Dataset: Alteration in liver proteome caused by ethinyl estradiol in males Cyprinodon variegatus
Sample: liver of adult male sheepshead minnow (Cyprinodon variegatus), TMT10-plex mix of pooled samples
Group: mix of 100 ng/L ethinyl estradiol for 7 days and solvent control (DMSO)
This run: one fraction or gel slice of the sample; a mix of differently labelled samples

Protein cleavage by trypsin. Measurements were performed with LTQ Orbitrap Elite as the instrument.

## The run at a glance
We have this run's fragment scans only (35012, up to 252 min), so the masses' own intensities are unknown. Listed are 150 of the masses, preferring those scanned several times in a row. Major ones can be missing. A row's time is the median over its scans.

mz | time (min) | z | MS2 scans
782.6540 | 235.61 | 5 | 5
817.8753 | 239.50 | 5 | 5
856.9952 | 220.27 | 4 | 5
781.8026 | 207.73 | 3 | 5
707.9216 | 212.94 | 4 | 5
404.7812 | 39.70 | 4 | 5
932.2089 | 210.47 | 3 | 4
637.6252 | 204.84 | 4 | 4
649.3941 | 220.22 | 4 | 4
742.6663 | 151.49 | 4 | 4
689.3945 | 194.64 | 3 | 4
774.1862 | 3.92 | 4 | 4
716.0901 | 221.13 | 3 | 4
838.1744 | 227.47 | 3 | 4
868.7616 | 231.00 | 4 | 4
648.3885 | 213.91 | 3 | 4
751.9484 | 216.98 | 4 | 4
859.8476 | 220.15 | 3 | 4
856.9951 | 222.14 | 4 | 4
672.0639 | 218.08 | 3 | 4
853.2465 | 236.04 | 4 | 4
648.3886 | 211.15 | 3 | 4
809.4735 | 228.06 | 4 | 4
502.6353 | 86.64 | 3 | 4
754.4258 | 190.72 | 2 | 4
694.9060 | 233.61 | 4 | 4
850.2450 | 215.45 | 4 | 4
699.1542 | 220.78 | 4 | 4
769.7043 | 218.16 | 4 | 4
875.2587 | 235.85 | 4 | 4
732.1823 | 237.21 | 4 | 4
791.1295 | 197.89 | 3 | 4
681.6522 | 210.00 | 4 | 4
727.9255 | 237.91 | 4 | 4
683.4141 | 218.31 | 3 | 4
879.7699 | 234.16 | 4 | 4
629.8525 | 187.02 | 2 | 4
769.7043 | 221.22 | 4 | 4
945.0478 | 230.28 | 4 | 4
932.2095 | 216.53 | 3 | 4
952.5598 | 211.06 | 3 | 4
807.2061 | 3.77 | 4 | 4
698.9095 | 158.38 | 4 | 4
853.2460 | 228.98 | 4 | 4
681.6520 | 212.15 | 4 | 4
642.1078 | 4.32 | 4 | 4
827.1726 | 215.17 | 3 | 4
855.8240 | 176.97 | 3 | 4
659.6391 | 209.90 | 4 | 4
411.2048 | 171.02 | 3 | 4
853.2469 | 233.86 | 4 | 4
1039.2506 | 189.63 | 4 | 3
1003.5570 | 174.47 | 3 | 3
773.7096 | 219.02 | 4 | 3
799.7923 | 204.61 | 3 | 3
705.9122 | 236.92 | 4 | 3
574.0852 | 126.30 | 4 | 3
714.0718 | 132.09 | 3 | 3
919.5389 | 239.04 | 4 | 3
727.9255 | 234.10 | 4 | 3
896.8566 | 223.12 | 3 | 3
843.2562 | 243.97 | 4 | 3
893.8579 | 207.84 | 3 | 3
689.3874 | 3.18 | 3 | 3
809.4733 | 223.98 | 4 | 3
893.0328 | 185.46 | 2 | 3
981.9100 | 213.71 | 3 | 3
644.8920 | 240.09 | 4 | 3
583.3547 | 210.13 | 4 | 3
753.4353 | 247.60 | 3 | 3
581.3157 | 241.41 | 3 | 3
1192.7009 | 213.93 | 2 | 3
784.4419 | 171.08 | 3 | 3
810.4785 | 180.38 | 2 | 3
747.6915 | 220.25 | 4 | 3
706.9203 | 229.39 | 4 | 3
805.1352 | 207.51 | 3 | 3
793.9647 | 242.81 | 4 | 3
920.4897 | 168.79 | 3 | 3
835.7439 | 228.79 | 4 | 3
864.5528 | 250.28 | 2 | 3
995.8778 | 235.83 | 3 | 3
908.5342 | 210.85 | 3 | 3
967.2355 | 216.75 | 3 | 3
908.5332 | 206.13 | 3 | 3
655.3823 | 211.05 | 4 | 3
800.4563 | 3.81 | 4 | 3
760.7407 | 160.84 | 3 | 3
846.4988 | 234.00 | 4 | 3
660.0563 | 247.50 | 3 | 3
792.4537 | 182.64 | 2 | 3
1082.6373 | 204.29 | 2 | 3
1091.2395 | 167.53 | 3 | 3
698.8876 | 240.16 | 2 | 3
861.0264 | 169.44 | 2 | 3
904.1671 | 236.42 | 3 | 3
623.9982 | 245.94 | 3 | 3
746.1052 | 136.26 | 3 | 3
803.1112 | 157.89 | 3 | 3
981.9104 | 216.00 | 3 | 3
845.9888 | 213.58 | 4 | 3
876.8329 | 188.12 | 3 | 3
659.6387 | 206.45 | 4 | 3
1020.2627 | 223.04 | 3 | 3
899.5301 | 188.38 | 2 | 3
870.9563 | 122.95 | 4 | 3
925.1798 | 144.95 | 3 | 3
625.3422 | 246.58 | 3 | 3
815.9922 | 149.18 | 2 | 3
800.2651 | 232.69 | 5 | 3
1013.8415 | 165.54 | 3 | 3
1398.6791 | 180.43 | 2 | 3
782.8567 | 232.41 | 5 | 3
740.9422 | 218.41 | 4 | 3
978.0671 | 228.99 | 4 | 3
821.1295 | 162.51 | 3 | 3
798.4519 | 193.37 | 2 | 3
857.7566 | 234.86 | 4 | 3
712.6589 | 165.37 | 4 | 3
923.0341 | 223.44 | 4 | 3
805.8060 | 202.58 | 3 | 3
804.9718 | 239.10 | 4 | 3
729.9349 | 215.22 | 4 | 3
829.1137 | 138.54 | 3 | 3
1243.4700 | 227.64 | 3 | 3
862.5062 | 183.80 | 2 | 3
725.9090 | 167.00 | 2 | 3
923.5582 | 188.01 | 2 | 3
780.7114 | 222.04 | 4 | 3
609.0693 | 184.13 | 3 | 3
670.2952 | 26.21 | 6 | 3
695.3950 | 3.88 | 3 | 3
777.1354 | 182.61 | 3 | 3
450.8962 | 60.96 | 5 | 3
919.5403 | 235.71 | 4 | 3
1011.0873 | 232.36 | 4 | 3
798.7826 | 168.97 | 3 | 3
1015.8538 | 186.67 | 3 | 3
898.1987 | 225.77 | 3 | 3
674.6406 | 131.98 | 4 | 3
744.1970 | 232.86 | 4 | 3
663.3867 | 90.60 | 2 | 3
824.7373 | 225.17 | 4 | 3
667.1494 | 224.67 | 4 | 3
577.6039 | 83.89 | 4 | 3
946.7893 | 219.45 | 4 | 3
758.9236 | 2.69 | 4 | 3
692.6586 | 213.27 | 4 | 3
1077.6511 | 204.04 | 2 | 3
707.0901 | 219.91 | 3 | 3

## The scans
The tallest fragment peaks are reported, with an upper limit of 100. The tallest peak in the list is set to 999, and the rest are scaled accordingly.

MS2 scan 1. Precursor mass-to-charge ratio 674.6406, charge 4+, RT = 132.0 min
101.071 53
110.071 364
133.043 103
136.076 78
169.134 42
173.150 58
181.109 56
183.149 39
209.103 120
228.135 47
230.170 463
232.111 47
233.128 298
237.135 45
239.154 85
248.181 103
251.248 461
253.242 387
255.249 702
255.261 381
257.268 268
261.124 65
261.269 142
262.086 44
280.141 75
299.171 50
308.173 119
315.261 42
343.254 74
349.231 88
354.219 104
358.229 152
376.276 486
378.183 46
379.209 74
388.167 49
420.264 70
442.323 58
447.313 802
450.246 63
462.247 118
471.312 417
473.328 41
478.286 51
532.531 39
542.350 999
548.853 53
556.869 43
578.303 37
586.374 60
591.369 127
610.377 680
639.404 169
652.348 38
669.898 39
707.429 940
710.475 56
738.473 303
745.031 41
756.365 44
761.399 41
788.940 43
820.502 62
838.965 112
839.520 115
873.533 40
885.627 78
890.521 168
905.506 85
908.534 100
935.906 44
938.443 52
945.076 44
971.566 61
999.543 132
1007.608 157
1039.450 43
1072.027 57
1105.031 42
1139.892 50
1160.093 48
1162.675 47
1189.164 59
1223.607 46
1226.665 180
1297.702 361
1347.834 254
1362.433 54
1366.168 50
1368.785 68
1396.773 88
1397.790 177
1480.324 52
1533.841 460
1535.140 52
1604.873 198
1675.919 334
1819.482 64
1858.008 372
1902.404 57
Top candidate: (+229.16)-GAIAPVTC(+57.02)VQAVHAAVTLPYAK(+229.16) - very high, 99%
From: Peroxisomal bifunctional enzyme (A0A3Q2CEX9)
What each peak is: 101.07 [immonium Q] | 110.07 [immonium H] | 133.04 [immonium C(cam)] | 136.08 [immonium Y] | 181.11 [internal HA-28] | 209.10 [internal HA] | 228.14 [internal VQ] | 230.17 [whole tag] | 233.13 [internal PY-28] | 237.14 [internal VH] | 261.12 [internal PY] | 262.09 [internal TC(+57.02)] | 280.14 [internal HAA] | 299.17 [internal VQA] | 308.17 [internal AVH] | 354.22 [y4^2+] | 358.23 [b2] | 376.28 [y1] | 379.21 [internal AVHA] | 388.17 [internal C(+57.02)VQ] | 447.31 [y2] | 471.31 [b3] | 542.35 [b4] | 610.38 [y3] | 639.40 [b5] | 707.43 [y4] | 710.48 [a6] | 738.47 [b6] | 820.50 [y5] | 839.52 [b7] | 999.54 [b8] | 1226.67 [b10] | 1297.70 [b11] | 1368.79 [a12] | 1396.77 [b12] | 1533.84 [b13] | 1604.87 [b14] | 1675.92 [b15] | 1858.01 [b17-18]

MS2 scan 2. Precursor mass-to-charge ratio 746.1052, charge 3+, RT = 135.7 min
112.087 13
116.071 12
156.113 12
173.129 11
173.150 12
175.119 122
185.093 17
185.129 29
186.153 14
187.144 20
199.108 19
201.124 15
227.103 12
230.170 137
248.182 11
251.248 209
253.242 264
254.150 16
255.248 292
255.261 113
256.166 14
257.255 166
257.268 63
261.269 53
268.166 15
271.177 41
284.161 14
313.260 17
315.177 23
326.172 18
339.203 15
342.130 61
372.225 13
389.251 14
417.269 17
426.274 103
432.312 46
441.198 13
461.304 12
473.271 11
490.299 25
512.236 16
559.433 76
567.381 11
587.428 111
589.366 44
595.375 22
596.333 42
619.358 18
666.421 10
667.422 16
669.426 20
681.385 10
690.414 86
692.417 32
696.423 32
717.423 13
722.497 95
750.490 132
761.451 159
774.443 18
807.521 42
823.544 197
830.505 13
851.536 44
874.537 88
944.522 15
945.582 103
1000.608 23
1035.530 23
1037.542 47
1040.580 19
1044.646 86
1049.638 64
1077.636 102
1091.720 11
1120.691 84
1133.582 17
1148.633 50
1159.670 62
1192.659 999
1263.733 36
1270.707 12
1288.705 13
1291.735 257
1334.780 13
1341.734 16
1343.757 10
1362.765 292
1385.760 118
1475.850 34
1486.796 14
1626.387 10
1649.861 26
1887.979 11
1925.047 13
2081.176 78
Top candidate: (+229.16)-K(+229.16)YTPEDVAIATVTTLR - very high, 99%
From: Fructose-bisphosphate aldolase (A0A3Q2GRH8)
What each peak is: 112.09 [immonium R-17] | 173.13 [internal TV-28] | 175.12 [y1] | 185.13 [internal AI] | 199.11 [internal TP] | 201.12 [internal TV] | 227.10 [internal PE] | 230.17 [whole tag] | 256.17 [internal AIA] | 271.18 [y2-17] | 342.13 [internal PED] | 372.23 [y3-17] | 389.25 [y3] | 417.27 [b3-18^2+] | 426.27 [b3^2+] | 441.20 [internal PEDV] | 473.27 [y4-17] | 490.30 [y4] | 512.24 [internal PEDVA] | 559.43 [a1] | 587.43 [b1] | 589.37 [y5] | 690.41 [y6] | 722.50 [a2] | 750.49 [b2] | 761.45 [y7] | 823.54 [a3] | 851.54 [b3] | 874.54 [y8] | 945.58 [y9] | 1044.65 [y10] | 1049.64 [a5] | 1077.64 [b5] | 1159.67 [y11] | 1192.66 [b6] | 1263.73 [a7] | 1270.71 [y12-18] | 1288.71 [y12] | 1291.74 [b7] | 1334.78 [a8] | 1362.77 [b8] | 1385.76 [y13] | 1475.85 [b9] | 1486.80 [y14] | 1649.86 [y15]

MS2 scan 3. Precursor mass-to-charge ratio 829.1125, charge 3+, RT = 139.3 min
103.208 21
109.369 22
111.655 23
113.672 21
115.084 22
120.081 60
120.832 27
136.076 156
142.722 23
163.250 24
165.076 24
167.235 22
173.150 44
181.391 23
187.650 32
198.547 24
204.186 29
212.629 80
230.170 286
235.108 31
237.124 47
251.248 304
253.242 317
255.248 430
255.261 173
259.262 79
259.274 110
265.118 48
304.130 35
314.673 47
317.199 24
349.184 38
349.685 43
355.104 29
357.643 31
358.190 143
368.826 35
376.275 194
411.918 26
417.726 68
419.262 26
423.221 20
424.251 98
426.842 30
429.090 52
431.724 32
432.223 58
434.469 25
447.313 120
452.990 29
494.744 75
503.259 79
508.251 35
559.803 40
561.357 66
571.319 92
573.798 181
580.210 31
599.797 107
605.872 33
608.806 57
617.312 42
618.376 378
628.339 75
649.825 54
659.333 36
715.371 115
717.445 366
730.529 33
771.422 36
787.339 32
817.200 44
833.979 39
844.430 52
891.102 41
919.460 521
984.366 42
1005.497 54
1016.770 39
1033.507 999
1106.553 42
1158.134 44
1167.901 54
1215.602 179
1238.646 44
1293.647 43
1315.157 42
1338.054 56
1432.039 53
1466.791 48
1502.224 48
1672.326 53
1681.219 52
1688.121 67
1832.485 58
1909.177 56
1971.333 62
Top candidate: (+229.16)-H(+57.02)FGSFGNLSTYASIVGNAK(+229.16) - high, 90%
From: Hemoglobin subunit epsilon 1 (A0A3Q2GKV3) (or a close relative)
What each peak is: 120.08 [immonium F] | 136.08 [immonium Y] | 212.63 [b1^2+] | 230.17 [whole tag] | 235.11 [internal SF] | 237.12 [internal TY-28] | 265.12 [internal TY] | 314.67 [b3^2+] | 349.18 [b4-18^2+] | 358.19 [b4^2+] | 376.28 [y1] | 424.25 [b1] | 431.72 [b5^2+] | 432.22 [internal FGNL] | 447.31 [y2] | 508.25 [b7-18^2+] | 561.36 [y3] | 571.32 [b2] | 573.80 [b8^2+] | 608.81 [b9-17^2+] | 617.31 [b9^2+] | 618.38 [y4] | 628.34 [b3] | 715.37 [b4] | 717.45 [y5] | 844.43 [b5-18] | 919.46 [b6] | 1033.51 [b7] | 1215.60 [b9-18]

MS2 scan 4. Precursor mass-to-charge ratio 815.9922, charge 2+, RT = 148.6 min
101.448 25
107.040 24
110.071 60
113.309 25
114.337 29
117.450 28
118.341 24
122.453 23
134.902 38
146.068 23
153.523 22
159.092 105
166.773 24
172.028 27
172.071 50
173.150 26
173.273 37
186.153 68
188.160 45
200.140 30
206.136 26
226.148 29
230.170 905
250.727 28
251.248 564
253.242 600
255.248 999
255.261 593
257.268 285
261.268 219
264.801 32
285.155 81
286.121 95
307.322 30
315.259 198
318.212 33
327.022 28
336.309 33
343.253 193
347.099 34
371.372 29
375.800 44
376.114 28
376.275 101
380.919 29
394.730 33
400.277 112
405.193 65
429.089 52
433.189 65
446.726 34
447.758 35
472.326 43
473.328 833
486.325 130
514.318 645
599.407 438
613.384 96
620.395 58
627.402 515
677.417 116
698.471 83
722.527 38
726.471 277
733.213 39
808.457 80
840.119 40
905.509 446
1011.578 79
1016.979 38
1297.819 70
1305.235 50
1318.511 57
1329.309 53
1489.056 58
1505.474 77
Top candidate: (+229.16)-IGNIVPMGFPK(+229.16) - very high, 99%
From: Cytochrome P450, family 2, subfamily AD, polypeptide 3 (A0A3Q2DMK4)
What each peak is: 230.17 [whole tag] | 285.16 [internal GNI] | 286.12 [internal PMG] | 315.26 [a1] | 343.25 [b1] | 376.28 [y1] | 400.28 [b2] | 433.19 [internal PMGF] | 473.33 [y2] | 486.33 [a3] | 514.32 [b3] | 599.41 [a4] | 620.40 [y3] | 627.40 [b4] | 677.42 [y4] | 698.47 [a5] | 726.47 [b5] | 808.46 [y5] | 905.51 [y6] | 1011.58 [b8]

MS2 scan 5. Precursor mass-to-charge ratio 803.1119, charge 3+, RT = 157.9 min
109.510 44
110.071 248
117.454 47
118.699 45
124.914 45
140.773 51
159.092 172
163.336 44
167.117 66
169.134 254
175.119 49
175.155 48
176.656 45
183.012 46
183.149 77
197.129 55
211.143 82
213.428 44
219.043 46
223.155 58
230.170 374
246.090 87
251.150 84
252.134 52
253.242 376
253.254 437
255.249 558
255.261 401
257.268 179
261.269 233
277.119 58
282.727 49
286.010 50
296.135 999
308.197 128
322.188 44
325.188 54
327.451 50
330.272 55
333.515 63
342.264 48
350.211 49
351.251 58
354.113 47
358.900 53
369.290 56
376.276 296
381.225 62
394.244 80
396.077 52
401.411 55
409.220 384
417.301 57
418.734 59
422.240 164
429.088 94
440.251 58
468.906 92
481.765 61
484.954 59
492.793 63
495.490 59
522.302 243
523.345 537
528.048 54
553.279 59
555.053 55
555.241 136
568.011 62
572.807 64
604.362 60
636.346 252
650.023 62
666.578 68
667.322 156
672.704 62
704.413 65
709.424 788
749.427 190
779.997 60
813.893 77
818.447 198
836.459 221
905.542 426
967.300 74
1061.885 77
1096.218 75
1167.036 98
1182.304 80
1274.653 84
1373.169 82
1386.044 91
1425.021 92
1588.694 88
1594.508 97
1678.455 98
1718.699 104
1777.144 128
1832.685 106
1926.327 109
Top candidate: SAHILNLSPPLNMNPVWFK(+229.16) - very high, 99%
From: Hydroxysteroid dehydrogenase-like protein 2 (A0A3Q2CZ52)
What each peak is: 110.07 [immonium H] | 159.09 [immonium W] | 230.17 [whole tag] | 296.14 [b3] | 308.20 [internal PPL] | 322.19 [internal AHI] | 325.19 [internal PLN] | 376.28 [y1] | 381.23 [a4] | 409.22 [b4] | 418.73 [b8^2+] | 422.24 [internal PPLN] | 522.30 [b5] | 523.35 [y2] | 553.28 [internal PPLNM] | 636.35 [b6] | 667.32 [internal PPLNMN] | 709.42 [y3] | 749.43 [b7] | 818.45 [b8-18] | 836.46 [b8] | 905.54 [y5]

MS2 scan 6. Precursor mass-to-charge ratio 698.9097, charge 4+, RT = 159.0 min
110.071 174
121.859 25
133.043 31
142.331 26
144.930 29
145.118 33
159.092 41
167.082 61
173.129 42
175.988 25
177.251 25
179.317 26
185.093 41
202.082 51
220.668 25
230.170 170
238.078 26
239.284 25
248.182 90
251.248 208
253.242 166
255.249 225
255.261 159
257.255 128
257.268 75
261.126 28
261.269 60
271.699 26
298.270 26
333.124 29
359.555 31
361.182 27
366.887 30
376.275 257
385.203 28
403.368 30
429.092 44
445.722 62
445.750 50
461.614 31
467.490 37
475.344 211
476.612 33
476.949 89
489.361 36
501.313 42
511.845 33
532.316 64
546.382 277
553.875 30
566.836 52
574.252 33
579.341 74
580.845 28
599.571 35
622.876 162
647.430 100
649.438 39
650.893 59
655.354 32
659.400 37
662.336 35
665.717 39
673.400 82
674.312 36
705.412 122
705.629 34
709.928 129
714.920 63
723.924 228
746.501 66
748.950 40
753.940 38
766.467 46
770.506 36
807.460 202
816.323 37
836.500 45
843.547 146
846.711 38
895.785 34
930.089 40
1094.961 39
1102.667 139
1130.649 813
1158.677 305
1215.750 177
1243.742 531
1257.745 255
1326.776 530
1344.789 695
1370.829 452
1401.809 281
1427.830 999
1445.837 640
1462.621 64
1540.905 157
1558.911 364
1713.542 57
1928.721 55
Top candidate: (+229.16)-K(+229.16)AQGTGELTTLLNSIC(+57.02)TAVK(+229.16) - very high, 99%
From: Fructose-1,6-bisphosphatase 1 (A0A3Q2C6C7)
What each peak is: 133.04 [immonium C(cam)] | 202.08 [internal NS] | 230.17 [whole tag] | 333.12 [internal C(+57.02)TA] | 376.28 [y1] | 475.34 [y2] | 501.31 [b6^2+] | 546.38 [y3] | 647.43 [y4] | 807.46 [y5] | 836.50 [b12^2+] | 843.55 [b4] | 1102.67 [a7] | 1130.65 [b7] | 1215.75 [a8] | 1243.74 [b8] | 1326.78 [b9-18] | 1344.79 [b9] | 1427.83 [b10-18] | 1445.84 [b10] | 1540.91 [b11-18] | 1558.91 [b11]

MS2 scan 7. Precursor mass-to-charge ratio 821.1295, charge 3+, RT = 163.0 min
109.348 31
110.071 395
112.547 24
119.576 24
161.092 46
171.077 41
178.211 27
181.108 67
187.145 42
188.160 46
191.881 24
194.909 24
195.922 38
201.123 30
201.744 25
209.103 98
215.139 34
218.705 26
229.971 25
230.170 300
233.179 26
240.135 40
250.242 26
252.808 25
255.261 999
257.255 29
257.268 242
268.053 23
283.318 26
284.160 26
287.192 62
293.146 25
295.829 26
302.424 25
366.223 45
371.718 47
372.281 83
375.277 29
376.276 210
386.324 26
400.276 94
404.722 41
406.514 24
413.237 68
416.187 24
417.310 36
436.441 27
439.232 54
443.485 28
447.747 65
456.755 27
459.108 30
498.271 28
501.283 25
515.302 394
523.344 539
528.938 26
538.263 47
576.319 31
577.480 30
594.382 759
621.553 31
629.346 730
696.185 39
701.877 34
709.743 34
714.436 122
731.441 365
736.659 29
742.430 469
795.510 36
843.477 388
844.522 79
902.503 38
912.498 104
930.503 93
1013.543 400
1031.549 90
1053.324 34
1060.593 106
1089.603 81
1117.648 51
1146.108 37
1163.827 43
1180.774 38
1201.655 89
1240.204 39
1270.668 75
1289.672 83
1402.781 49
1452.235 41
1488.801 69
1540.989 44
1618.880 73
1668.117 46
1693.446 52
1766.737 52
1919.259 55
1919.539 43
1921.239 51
Top candidate: (+229.16)-IDNLTNTLSSLSELHAFK(+229.16) - high, 85%
From: Hemoglobin subunit alpha-B-like (A0A3Q2FW46) (or a close relative)
What each peak is: 110.07 [immonium H] | 230.17 [whole tag] | 366.22 [y4^2+] | 376.28 [y1] | 523.34 [y2] | 594.38 [y3] | 731.44 [y4] | 844.52 [y5] | 1060.59 [y7] | 1201.66 [b9] | 1270.67 [b10-18] | 1488.80 [b12]

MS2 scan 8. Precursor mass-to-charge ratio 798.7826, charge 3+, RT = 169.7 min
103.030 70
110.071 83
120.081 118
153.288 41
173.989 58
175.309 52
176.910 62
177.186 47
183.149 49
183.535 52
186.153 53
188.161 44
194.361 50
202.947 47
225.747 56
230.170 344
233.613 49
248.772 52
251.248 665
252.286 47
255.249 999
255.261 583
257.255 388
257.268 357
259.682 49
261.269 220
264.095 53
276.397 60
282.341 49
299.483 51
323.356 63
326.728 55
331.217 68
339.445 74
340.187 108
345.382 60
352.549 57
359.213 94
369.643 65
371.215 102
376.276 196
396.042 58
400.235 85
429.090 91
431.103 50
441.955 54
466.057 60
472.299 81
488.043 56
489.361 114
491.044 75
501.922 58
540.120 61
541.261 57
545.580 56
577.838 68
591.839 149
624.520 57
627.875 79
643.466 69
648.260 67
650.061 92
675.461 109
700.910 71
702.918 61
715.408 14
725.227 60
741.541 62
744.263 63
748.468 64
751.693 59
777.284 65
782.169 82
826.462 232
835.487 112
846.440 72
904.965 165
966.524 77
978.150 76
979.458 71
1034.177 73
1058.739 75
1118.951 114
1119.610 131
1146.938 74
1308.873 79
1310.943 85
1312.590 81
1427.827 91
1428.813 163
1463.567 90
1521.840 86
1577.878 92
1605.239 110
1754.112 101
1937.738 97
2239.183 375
Top candidate: (+229.16)-ELNTRPLEVFMC(+57.02)SVLK(+229.16) - high, 90%
From: small monomeric GTPase (A0A3Q2EJB3)
What each peak is: 120.08 [immonium F] | 230.17 [whole tag] | 331.22 [a1] | 359.21 [b1] | 376.28 [y1] | 472.30 [b2] | 489.36 [y2] | 591.84 [b8^2+] | 675.46 [y4] | 826.46 [b5-17] | 835.49 [y5] | 966.52 [y6] | 1428.81 [b10]

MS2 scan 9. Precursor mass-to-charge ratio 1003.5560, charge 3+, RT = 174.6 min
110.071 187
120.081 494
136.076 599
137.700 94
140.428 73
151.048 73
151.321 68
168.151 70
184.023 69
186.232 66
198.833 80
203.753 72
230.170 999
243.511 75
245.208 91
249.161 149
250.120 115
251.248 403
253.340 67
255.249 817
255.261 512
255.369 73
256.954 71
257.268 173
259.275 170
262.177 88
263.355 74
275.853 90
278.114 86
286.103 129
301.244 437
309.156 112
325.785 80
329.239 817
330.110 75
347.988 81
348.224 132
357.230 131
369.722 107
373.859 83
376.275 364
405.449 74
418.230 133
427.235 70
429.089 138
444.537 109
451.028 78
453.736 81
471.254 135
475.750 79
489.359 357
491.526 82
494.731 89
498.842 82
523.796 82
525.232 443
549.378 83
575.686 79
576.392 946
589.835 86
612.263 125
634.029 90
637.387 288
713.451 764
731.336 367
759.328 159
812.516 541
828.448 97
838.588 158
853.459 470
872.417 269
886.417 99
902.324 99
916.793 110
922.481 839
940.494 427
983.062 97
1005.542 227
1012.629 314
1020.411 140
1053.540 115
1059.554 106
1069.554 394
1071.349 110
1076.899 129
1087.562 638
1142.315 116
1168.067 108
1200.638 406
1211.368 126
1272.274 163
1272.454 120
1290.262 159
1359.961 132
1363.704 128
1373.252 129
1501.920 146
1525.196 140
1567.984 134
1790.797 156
Top candidate: (+229.16)-VPPNTDSFLYLGSNYVSIVHSLK(+229.16) - very high, 99%
From: Serotransferrin (A0A3Q2DRA0)
What each peak is: 110.07 [immonium H] | 120.08 [immonium F] | 136.08 [immonium Y] | 230.17 [whole tag] | 250.12 [internal NY-28] | 278.11 [internal NY] | 301.24 [a1] | 309.16 [internal PPN] | 329.24 [b1] | 348.22 [y4-18^2+] | 357.23 [y4^2+] | 376.28 [y1] | 489.36 [y2] | 525.23 [internal PPNTD] | 576.39 [y3] | 612.26 [internal PPNTDS] | 637.39 [b4] | 713.45 [y4] | 812.52 [y5] | 853.46 [b6] | 922.48 [b7-18] | 940.49 [b7] | 1012.63 [y7] | 1069.55 [b8-18] | 1087.56 [b8] | 1200.64 [b9] | 1363.70 [b10]

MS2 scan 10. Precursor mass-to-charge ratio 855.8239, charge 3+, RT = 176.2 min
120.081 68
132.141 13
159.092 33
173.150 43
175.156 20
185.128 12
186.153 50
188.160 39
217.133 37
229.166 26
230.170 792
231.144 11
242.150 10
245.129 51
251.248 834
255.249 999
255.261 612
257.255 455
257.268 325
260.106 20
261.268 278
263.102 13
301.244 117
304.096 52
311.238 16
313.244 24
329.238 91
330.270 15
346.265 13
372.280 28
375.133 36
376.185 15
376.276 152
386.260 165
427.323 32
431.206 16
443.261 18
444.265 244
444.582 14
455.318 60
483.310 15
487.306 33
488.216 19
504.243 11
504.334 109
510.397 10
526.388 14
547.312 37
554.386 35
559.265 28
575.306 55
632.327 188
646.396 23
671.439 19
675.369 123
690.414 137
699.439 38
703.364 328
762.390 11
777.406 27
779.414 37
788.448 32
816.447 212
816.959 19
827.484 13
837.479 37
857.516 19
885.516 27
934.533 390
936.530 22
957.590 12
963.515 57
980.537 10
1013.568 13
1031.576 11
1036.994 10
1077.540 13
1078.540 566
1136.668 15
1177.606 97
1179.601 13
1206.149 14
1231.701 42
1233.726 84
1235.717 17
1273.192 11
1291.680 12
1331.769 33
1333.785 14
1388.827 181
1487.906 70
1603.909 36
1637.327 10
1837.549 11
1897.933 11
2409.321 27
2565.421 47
Top candidate: (+229.16)-VDMGALFDVPK(+229.16)PFWQK(+229.16) - very high, 99%
From: phosphoenolpyruvate carboxykinase (GTP) (A0A3Q2FEZ2)
What each peak is: 120.08 [immonium F] | 159.09 [immonium W] | 230.17 [whole tag] | 242.15 [internal GAL] | 260.11 [internal MGA] | 301.24 [a1] | 304.10 [internal DMG] | 329.24 [b1] | 375.13 [internal DMGA] | 376.19 [internal LFD] | 376.28 [y1] | 431.21 [internal PFW] | 444.27 [b2] | 487.31 [y2-17] | 504.33 [y2] | 547.31 [a3] | 554.39 [internal VPK(+229.16)] | 559.27 [internal PFWQ] | 575.31 [b3] | 632.33 [b4] | 646.40 [y6^2+] | 675.37 [a5] | 690.41 [y3] | 699.44 [internal PK(+229.16)PF] | 703.36 [b5] | 788.45 [a6] | 816.45 [b6] | 837.48 [y4] | 885.52 [internal PK(+229.16)PFW] | 934.53 [y5] | 963.52 [b7] | 1031.58 [b14^2+] | 1078.54 [b8] | 1177.61 [b9] | 1487.91 [y8]

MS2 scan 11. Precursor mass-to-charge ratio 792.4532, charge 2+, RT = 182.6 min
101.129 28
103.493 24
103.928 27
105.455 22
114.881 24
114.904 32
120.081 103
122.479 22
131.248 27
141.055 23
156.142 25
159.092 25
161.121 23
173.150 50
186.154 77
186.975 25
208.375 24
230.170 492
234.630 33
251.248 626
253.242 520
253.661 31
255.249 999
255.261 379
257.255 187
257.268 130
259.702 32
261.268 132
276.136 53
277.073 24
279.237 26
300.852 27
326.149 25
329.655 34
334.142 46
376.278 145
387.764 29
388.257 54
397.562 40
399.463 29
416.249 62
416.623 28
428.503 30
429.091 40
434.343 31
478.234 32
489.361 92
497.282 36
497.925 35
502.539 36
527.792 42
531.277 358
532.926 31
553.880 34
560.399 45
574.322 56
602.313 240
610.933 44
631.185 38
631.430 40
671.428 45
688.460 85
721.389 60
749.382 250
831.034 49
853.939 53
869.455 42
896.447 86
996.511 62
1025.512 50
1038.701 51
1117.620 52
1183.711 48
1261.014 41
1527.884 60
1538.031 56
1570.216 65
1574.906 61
Top candidate: (+229.16)-WDAFFQALK(+229.16) - very high, 99%
From: Uncharacterized protein (A0A3Q2G4Z6)
What each peak is: 120.08 [immonium F] | 159.09 [immonium W] | 230.17 [whole tag] | 334.14 [internal DAF] | 376.28 [y1] | 388.26 [a1] | 416.25 [b1] | 489.36 [y2] | 531.28 [b2] | 560.40 [y3] | 574.32 [a3] | 602.31 [b3] | 671.43 [y4-17] | 688.46 [y4] | 721.39 [a4] | 749.38 [b4] | 896.45 [b5]

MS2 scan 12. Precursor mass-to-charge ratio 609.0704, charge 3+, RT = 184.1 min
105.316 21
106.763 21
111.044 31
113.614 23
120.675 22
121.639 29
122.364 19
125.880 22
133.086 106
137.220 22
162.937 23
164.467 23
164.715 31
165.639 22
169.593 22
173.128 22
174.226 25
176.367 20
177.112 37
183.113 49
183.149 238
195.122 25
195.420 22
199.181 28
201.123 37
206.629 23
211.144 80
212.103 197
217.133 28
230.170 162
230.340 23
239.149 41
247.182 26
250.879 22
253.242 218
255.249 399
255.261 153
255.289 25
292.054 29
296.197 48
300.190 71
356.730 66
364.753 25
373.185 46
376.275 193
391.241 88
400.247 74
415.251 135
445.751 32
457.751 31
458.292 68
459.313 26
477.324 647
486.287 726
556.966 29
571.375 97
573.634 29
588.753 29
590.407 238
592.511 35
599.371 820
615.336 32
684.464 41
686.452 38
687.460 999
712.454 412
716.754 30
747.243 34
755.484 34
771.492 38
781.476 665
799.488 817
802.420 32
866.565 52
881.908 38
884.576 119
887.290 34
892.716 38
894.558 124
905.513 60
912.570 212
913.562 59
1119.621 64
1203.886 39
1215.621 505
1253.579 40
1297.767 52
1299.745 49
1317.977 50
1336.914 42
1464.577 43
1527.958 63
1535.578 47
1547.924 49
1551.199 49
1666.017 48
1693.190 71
Top candidate: (+229.16)-GQALISLILPITK(+229.16) - very high, 99%
From: Complement C3-like (A0A3Q2EAS2)
What each peak is: 173.13 [internal IS-28] | 183.11 [internal IS-18] | 183.15 [internal LP-28] | 201.12 [internal IS] | 211.14 [internal LP] | 230.17 [whole tag] | 376.28 [y1] | 415.25 [b2] | 458.29 [a3] | 459.31 [y2-18] | 477.32 [y2] | 486.29 [b3] | 571.38 [a4] | 590.41 [y3] | 599.37 [b4] | 684.46 [a5] | 687.46 [y4] | 712.45 [b5] | 771.49 [a6] | 781.48 [b6-18] | 799.49 [b6] | 884.58 [a7] | 894.56 [b7-18] | 912.57 [b7]

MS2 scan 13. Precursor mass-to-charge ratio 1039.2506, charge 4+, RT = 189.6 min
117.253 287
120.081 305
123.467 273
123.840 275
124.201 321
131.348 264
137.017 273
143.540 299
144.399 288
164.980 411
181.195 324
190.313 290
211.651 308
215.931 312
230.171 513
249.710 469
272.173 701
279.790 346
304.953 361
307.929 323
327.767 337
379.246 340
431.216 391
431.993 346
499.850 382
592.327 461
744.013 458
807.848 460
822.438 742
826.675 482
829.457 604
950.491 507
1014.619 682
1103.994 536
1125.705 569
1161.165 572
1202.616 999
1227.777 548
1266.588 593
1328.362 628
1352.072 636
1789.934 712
Top candidate: (+229.16)-AQYMVQPLAYHTPDC(+57.02)NC(+57.02)QGFIDLPEFPFALEPR - low, 60%
From: Betaine--homocysteine S-methyltransferase 1-like (A0A3Q2CU16), if the peptide is right
What each peak is: 120.08 [immonium F] | 230.17 [whole tag] | 272.17 [y2] | 592.33 [b3] | 822.44 [b5] | 829.46 [y7] | 950.49 [b6] | 1202.62 [y10]

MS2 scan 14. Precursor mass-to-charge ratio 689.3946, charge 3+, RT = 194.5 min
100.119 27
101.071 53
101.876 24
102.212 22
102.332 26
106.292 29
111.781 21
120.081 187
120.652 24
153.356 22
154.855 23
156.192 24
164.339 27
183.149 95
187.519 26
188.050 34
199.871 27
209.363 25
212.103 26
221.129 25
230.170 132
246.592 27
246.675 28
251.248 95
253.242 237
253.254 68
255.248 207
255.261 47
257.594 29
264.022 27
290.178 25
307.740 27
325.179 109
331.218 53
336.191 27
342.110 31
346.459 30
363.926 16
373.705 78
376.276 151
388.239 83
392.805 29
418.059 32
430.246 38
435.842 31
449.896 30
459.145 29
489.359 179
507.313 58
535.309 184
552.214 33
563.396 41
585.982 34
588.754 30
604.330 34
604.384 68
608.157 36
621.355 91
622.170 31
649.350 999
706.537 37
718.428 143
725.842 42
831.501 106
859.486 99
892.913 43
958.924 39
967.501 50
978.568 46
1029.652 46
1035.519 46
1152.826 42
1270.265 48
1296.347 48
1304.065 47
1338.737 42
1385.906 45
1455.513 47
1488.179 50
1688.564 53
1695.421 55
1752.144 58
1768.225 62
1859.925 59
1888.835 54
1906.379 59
Top candidate: (+229.16)-TGFNPLQTFLNDIK(+229.16) - very high, 99%
From: Serpin domain-containing protein (A0A3Q2DLZ7)
What each peak is: 101.07 [immonium Q] | 120.08 [immonium F] | 212.10 [internal NP] | 230.17 [whole tag] | 331.22 [b1] | 376.28 [y1] | 388.24 [b2] | 489.36 [y2] | 507.31 [a3] | 535.31 [b3] | 604.38 [y3] | 621.36 [a4] | 649.35 [b4] | 718.43 [y4] | 859.49 [b6]

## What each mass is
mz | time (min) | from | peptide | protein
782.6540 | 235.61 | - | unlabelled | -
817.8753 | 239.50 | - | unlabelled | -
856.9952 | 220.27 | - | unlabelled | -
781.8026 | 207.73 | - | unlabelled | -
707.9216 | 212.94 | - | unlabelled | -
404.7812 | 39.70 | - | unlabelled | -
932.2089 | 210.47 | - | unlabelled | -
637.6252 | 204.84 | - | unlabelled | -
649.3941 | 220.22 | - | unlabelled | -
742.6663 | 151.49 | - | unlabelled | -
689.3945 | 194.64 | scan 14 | (+229.16)-TGFNPLQTFLNDIK(+229.16) | Serpin domain-containing protein (A0A3Q2DLZ7)
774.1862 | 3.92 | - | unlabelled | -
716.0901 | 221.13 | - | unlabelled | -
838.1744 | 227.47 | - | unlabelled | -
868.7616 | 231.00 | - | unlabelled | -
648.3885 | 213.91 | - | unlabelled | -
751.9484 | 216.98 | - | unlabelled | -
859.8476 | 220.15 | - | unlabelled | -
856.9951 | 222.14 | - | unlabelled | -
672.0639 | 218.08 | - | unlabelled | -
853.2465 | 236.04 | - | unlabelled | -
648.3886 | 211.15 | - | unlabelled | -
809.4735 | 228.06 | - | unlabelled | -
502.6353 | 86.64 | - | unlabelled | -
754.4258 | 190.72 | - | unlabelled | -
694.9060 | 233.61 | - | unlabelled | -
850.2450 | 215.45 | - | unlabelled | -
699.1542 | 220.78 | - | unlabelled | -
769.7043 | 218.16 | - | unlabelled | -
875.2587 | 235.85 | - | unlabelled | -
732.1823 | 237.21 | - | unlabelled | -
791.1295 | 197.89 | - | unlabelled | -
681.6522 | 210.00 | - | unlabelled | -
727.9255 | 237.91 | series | probably a PEG-type polymer or detergent, one of a series 44.026 Da apart in neutral mass | -
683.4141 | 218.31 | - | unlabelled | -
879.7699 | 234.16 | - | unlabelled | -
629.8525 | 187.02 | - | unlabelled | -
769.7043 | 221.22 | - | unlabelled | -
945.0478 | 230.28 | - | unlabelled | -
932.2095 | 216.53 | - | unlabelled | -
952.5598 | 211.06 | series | probably a PEG-type polymer or detergent, one of a series 44.026 Da apart in neutral mass | -
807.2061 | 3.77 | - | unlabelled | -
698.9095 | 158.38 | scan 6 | (+229.16)-K(+229.16)AQGTGELTTLLNSIC(+57.02)TAVK(+229.16) | Fructose-1,6-bisphosphatase 1 (A0A3Q2C6C7)
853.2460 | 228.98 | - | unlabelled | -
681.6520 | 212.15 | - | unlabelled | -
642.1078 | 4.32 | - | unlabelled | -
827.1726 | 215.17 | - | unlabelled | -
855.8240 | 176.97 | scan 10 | (+229.16)-VDMGALFDVPK(+229.16)PFWQK(+229.16) | phosphoenolpyruvate carboxykinase (GTP) (A0A3Q2FEZ2)
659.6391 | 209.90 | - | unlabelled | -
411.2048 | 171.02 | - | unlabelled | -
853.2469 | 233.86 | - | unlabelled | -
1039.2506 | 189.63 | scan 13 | (+229.16)-AQYMVQPLAYHTPDC(+57.02)NC(+57.02)QGFIDLPEFPFALEPR (uncertain) | Betaine--homocysteine S-methyltransferase 1-like (A0A3Q2CU16), if the peptide is right
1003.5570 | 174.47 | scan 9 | (+229.16)-VPPNTDSFLYLGSNYVSIVHSLK(+229.16) | Serotransferrin (A0A3Q2DRA0)
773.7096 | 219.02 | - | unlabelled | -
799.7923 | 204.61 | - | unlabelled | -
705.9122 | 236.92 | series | probably a PEG-type polymer or detergent, one of a series 44.026 Da apart in neutral mass | -
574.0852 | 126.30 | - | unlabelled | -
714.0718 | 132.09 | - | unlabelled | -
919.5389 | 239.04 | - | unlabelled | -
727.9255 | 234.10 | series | probably a PEG-type polymer or detergent, one of a series 44.026 Da apart in neutral mass | -
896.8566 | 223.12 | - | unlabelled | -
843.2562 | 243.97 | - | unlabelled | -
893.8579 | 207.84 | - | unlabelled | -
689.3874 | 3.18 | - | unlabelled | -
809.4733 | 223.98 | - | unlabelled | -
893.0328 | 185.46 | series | probably a PEG-type polymer or detergent, one of a series 44.026 Da apart in neutral mass | -
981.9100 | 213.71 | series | probably a PEG-type polymer or detergent, one of a series 44.026 Da apart in neutral mass | -
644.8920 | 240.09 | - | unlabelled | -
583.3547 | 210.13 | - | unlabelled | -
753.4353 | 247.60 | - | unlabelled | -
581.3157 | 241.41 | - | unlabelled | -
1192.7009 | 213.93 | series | probably a PEG-type polymer or detergent, one of a series 44.026 Da apart in neutral mass | -
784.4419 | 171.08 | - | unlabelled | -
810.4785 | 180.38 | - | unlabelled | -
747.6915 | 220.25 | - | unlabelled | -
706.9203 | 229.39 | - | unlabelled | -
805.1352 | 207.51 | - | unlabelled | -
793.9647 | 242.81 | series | probably a PEG-type polymer or detergent, one of a series 44.026 Da apart in neutral mass | -
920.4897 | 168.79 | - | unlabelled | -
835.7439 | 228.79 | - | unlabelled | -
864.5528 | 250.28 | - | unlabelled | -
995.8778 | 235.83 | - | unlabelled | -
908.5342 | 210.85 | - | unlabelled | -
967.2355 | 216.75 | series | probably a PEG-type polymer or detergent, one of a series 44.026 Da apart in neutral mass | -
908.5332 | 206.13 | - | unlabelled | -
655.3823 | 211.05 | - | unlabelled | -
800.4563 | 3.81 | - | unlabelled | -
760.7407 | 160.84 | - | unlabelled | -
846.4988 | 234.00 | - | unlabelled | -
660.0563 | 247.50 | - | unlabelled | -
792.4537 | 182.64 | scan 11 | (+229.16)-WDAFFQALK(+229.16) | Uncharacterized protein (A0A3Q2G4Z6)
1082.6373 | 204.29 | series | probably a PEG-type polymer or detergent, one of a series 44.026 Da apart in neutral mass | -
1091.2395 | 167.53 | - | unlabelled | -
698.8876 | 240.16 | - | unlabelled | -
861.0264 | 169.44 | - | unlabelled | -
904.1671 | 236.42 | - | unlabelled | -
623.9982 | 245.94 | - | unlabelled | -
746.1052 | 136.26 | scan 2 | (+229.16)-K(+229.16)YTPEDVAIATVTTLR | Fructose-bisphosphate aldolase (A0A3Q2GRH8)
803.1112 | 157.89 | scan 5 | SAHILNLSPPLNMNPVWFK(+229.16) | Hydroxysteroid dehydrogenase-like protein 2 (A0A3Q2CZ52)
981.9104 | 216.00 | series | probably a PEG-type polymer or detergent, one of a series 44.026 Da apart in neutral mass | -
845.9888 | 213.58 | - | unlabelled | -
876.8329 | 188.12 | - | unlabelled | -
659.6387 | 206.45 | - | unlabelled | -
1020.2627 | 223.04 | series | probably a PEG-type polymer or detergent, one of a series 44.026 Da apart in neutral mass | -
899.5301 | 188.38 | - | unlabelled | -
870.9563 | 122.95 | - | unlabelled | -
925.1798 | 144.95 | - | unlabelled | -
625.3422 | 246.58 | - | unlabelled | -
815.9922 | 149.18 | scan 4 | (+229.16)-IGNIVPMGFPK(+229.16) | Cytochrome P450, family 2, subfamily AD, polypeptide 3 (A0A3Q2DMK4)
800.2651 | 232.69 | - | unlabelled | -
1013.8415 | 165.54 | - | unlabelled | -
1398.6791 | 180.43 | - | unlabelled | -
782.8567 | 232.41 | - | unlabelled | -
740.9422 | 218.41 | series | probably a PEG-type polymer or detergent, one of a series 44.026 Da apart in neutral mass | -
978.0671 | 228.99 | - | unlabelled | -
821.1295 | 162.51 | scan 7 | (+229.16)-IDNLTNTLSSLSELHAFK(+229.16) | Hemoglobin subunit alpha-B-like (A0A3Q2FW46) (or a close relative)
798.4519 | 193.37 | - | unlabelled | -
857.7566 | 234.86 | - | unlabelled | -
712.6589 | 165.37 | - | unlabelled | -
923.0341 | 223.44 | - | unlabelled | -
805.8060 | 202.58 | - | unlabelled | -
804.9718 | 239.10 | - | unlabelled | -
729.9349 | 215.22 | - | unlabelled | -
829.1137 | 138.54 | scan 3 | (+229.16)-H(+57.02)FGSFGNLSTYASIVGNAK(+229.16) | Hemoglobin subunit epsilon 1 (A0A3Q2GKV3) (or a close relative)
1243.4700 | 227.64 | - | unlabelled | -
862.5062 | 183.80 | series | probably a PEG-type polymer or detergent, one of a series 44.026 Da apart in neutral mass | -
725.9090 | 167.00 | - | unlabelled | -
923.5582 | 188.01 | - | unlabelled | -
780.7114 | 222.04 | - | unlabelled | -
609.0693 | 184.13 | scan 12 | (+229.16)-GQALISLILPITK(+229.16) | Complement C3-like (A0A3Q2EAS2)
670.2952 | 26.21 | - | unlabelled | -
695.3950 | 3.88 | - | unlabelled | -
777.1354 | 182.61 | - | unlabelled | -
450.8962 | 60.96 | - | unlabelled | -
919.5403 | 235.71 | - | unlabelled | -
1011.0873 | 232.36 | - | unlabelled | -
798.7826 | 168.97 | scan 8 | (+229.16)-ELNTRPLEVFMC(+57.02)SVLK(+229.16) | small monomeric GTPase (A0A3Q2EJB3)
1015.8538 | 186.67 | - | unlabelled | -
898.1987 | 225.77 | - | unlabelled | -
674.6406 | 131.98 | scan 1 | (+229.16)-GAIAPVTC(+57.02)VQAVHAAVTLPYAK(+229.16) | Peroxisomal bifunctional enzyme (A0A3Q2CEX9)
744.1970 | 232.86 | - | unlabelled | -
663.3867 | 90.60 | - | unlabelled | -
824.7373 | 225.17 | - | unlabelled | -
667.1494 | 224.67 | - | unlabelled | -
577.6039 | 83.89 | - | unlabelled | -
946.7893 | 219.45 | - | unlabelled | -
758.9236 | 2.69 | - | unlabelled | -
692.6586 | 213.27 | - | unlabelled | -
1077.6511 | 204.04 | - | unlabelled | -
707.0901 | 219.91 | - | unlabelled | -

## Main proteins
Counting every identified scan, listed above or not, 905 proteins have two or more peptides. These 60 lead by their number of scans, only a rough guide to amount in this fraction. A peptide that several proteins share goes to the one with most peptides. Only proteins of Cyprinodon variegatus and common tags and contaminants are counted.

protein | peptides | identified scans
phosphoenolpyruvate carboxykinase (GTP) (A0A3Q2FEZ2) | 37 | 61
Fructose-bisphosphate aldolase (A0A3Q2GRH8) | 36 | 54
Hemoglobin subunit epsilon 1 (A0A3Q2D152) | 14 | 48
Glyceraldehyde-3-phosphate dehydrogenase (A0A3Q2G876) | 23 | 43
Hemoglobin subunit epsilon 1 (A0A3Q2GKV3) | 11 | 37
Elongation factor 1-alpha (A0A3Q2EEE5) | 19 | 36
Eukaryotic translation elongation factor 2 (A0A3Q2CGD0) | 20 | 35
Phenylalanine-4-hydroxylase (A0A3Q2D4E9) | 20 | 34
Pyruvate carboxylase (A0A3Q2FYH2) | 23 | 33
Betaine--homocysteine S-methyltransferase 1-like (A0A3Q2CU16) | 21 | 33
L-lactate dehydrogenase (A0A3Q2GQM8) | 19 | 33
Complement C3-like (A0A3Q2EAS2) | 21 | 32
Alanine--glyoxylate aminotransferase 2, mitochondrial (A0A3Q2D6X2) | 16 | 32
Glutathione S-transferase rho (A0A3Q2E7J5) | 20 | 31
Fructose-1,6-bisphosphatase 1 (A0A3Q2C6C7) | 18 | 31
Tubulin beta chain (A0A3Q2DJM2) | 15 | 30
Cystathionine gamma-lyase (A0A3Q2CUV2) | 16 | 29
Fatty acid-binding protein, liver-type (A0A3Q2GN34) | 14 | 29
Isocitrate dehydrogenase [NADP] (A0A3Q2C9H4) | 22 | 28
Alpha-1,4 glucan phosphorylase (A0A3Q2CIL7) | 21 | 28
Glutamate dehydrogenase (A0A3Q2DEG7) | 19 | 27
4-hydroxyphenylpyruvate dioxygenase (A0A3Q2E635) | 18 | 27
Aldehyde oxidase 6 (A0A3Q2DJQ9) | 18 | 26
Homogentisate 1,2-dioxygenase (A0A3Q2CKA6) | 12 | 26
Hemoglobin subunit alpha-A (A0A3Q2D3G2) | 12 | 25
Alcohol dehydrogenase 1 (A0A3Q2D7Y6) | 11 | 25
Xanthine dehydrogenase/oxidase (A0A3Q2CXN6) | 15 | 23
ATP synthase subunit beta (A0A3Q2CPA7) | 13 | 23
Hydroxysteroid (11-beta) dehydrogenase 1-like a (A0A3Q2EB19) | 13 | 23
60S ribosomal protein L32 (A0A3Q2CX18) | 12 | 23
ATP synthase subunit alpha (A0A3Q2G3Z7) | 15 | 22
Histone H4 (A0A3Q2CYS5) | 12 | 22
Hemoglobin subunit alpha-B-like (A0A3Q2FW46) | 11 | 22
Catalase (A0A3Q2EEA2) | 16 | 21
Clathrin heavy chain (A0A3Q2D728) | 15 | 21
Aspartate aminotransferase (A0A3Q2FD41) | 14 | 21
Methylmalonate-semialdehyde/malonate-semialdehyde dehydrogenase [acylating], mitochondrial (A0A3Q2EJU0) | 13 | 21
Beta-enolase (A0A3Q2D3J9) | 11 | 21
Triosephosphate isomerase (A0A3Q2DJX4) | 14 | 20
Actin gamma 1 (ACTG1, A0A3Q2CCN4) | 13 | 20
Peroxisomal bifunctional enzyme (A0A3Q2CEX9) | 11 | 20
ADP/ATP translocase (A0A3Q2DA65) | 11 | 20
Ribosomal protein L4 (A0A3Q2DTL6) | 12 | 19
Malate dehydrogenase (A0A3Q2D570) | 12 | 19
Aldehyde dehydrogenase 9 family, member A1a, tandem duplicate 2 (A0A3Q2CWT6) | 11 | 19
Alanine--glyoxylate aminotransferase (A0A3Q2FHK7) | 11 | 19
Acyl-coenzyme A oxidase (A0A3Q2D1G6) | 16 | 18
glucuronosyltransferase (A0A3Q2GNB6) | 10 | 18
Dolichyl-diphosphooligosaccharide--protein glycosyltransferase subunit 2 (A0A3Q2C847) | 7 | 18
Hexose-6-phosphate dehydrogenase (glucose 1-dehydrogenase) (A0A3Q2CHZ9) | 13 | 17
Bile salt export pump (A0A3Q2CPU0) | 12 | 17
Flavin-containing monooxygenase (A0A3Q2DPN1) | 9 | 17
15-hydroxyprostaglandin dehydrogenase [NAD(+)] (A0A3Q2EKM4) | 12 | 16
Transitional endoplasmic reticulum ATPase (A0A3Q2CVW5) | 11 | 16
Serotransferrin (A0A3Q2DRA0) | 10 | 16
Hydroxysteroid dehydrogenase-like protein 2 (A0A3Q2CZ52) | 10 | 16
Acetyl-CoA acetyltransferase 2 (A0A3Q2DLV3) | 9 | 16
aconitate hydratase (A0A3Q2DEW0) | 12 | 15
Cytochrome P450 2F5-like (A0A3Q2FQF3) | 12 | 15
Cytochrome P450 2J2-like (A0A3Q2CA23) | 10 | 15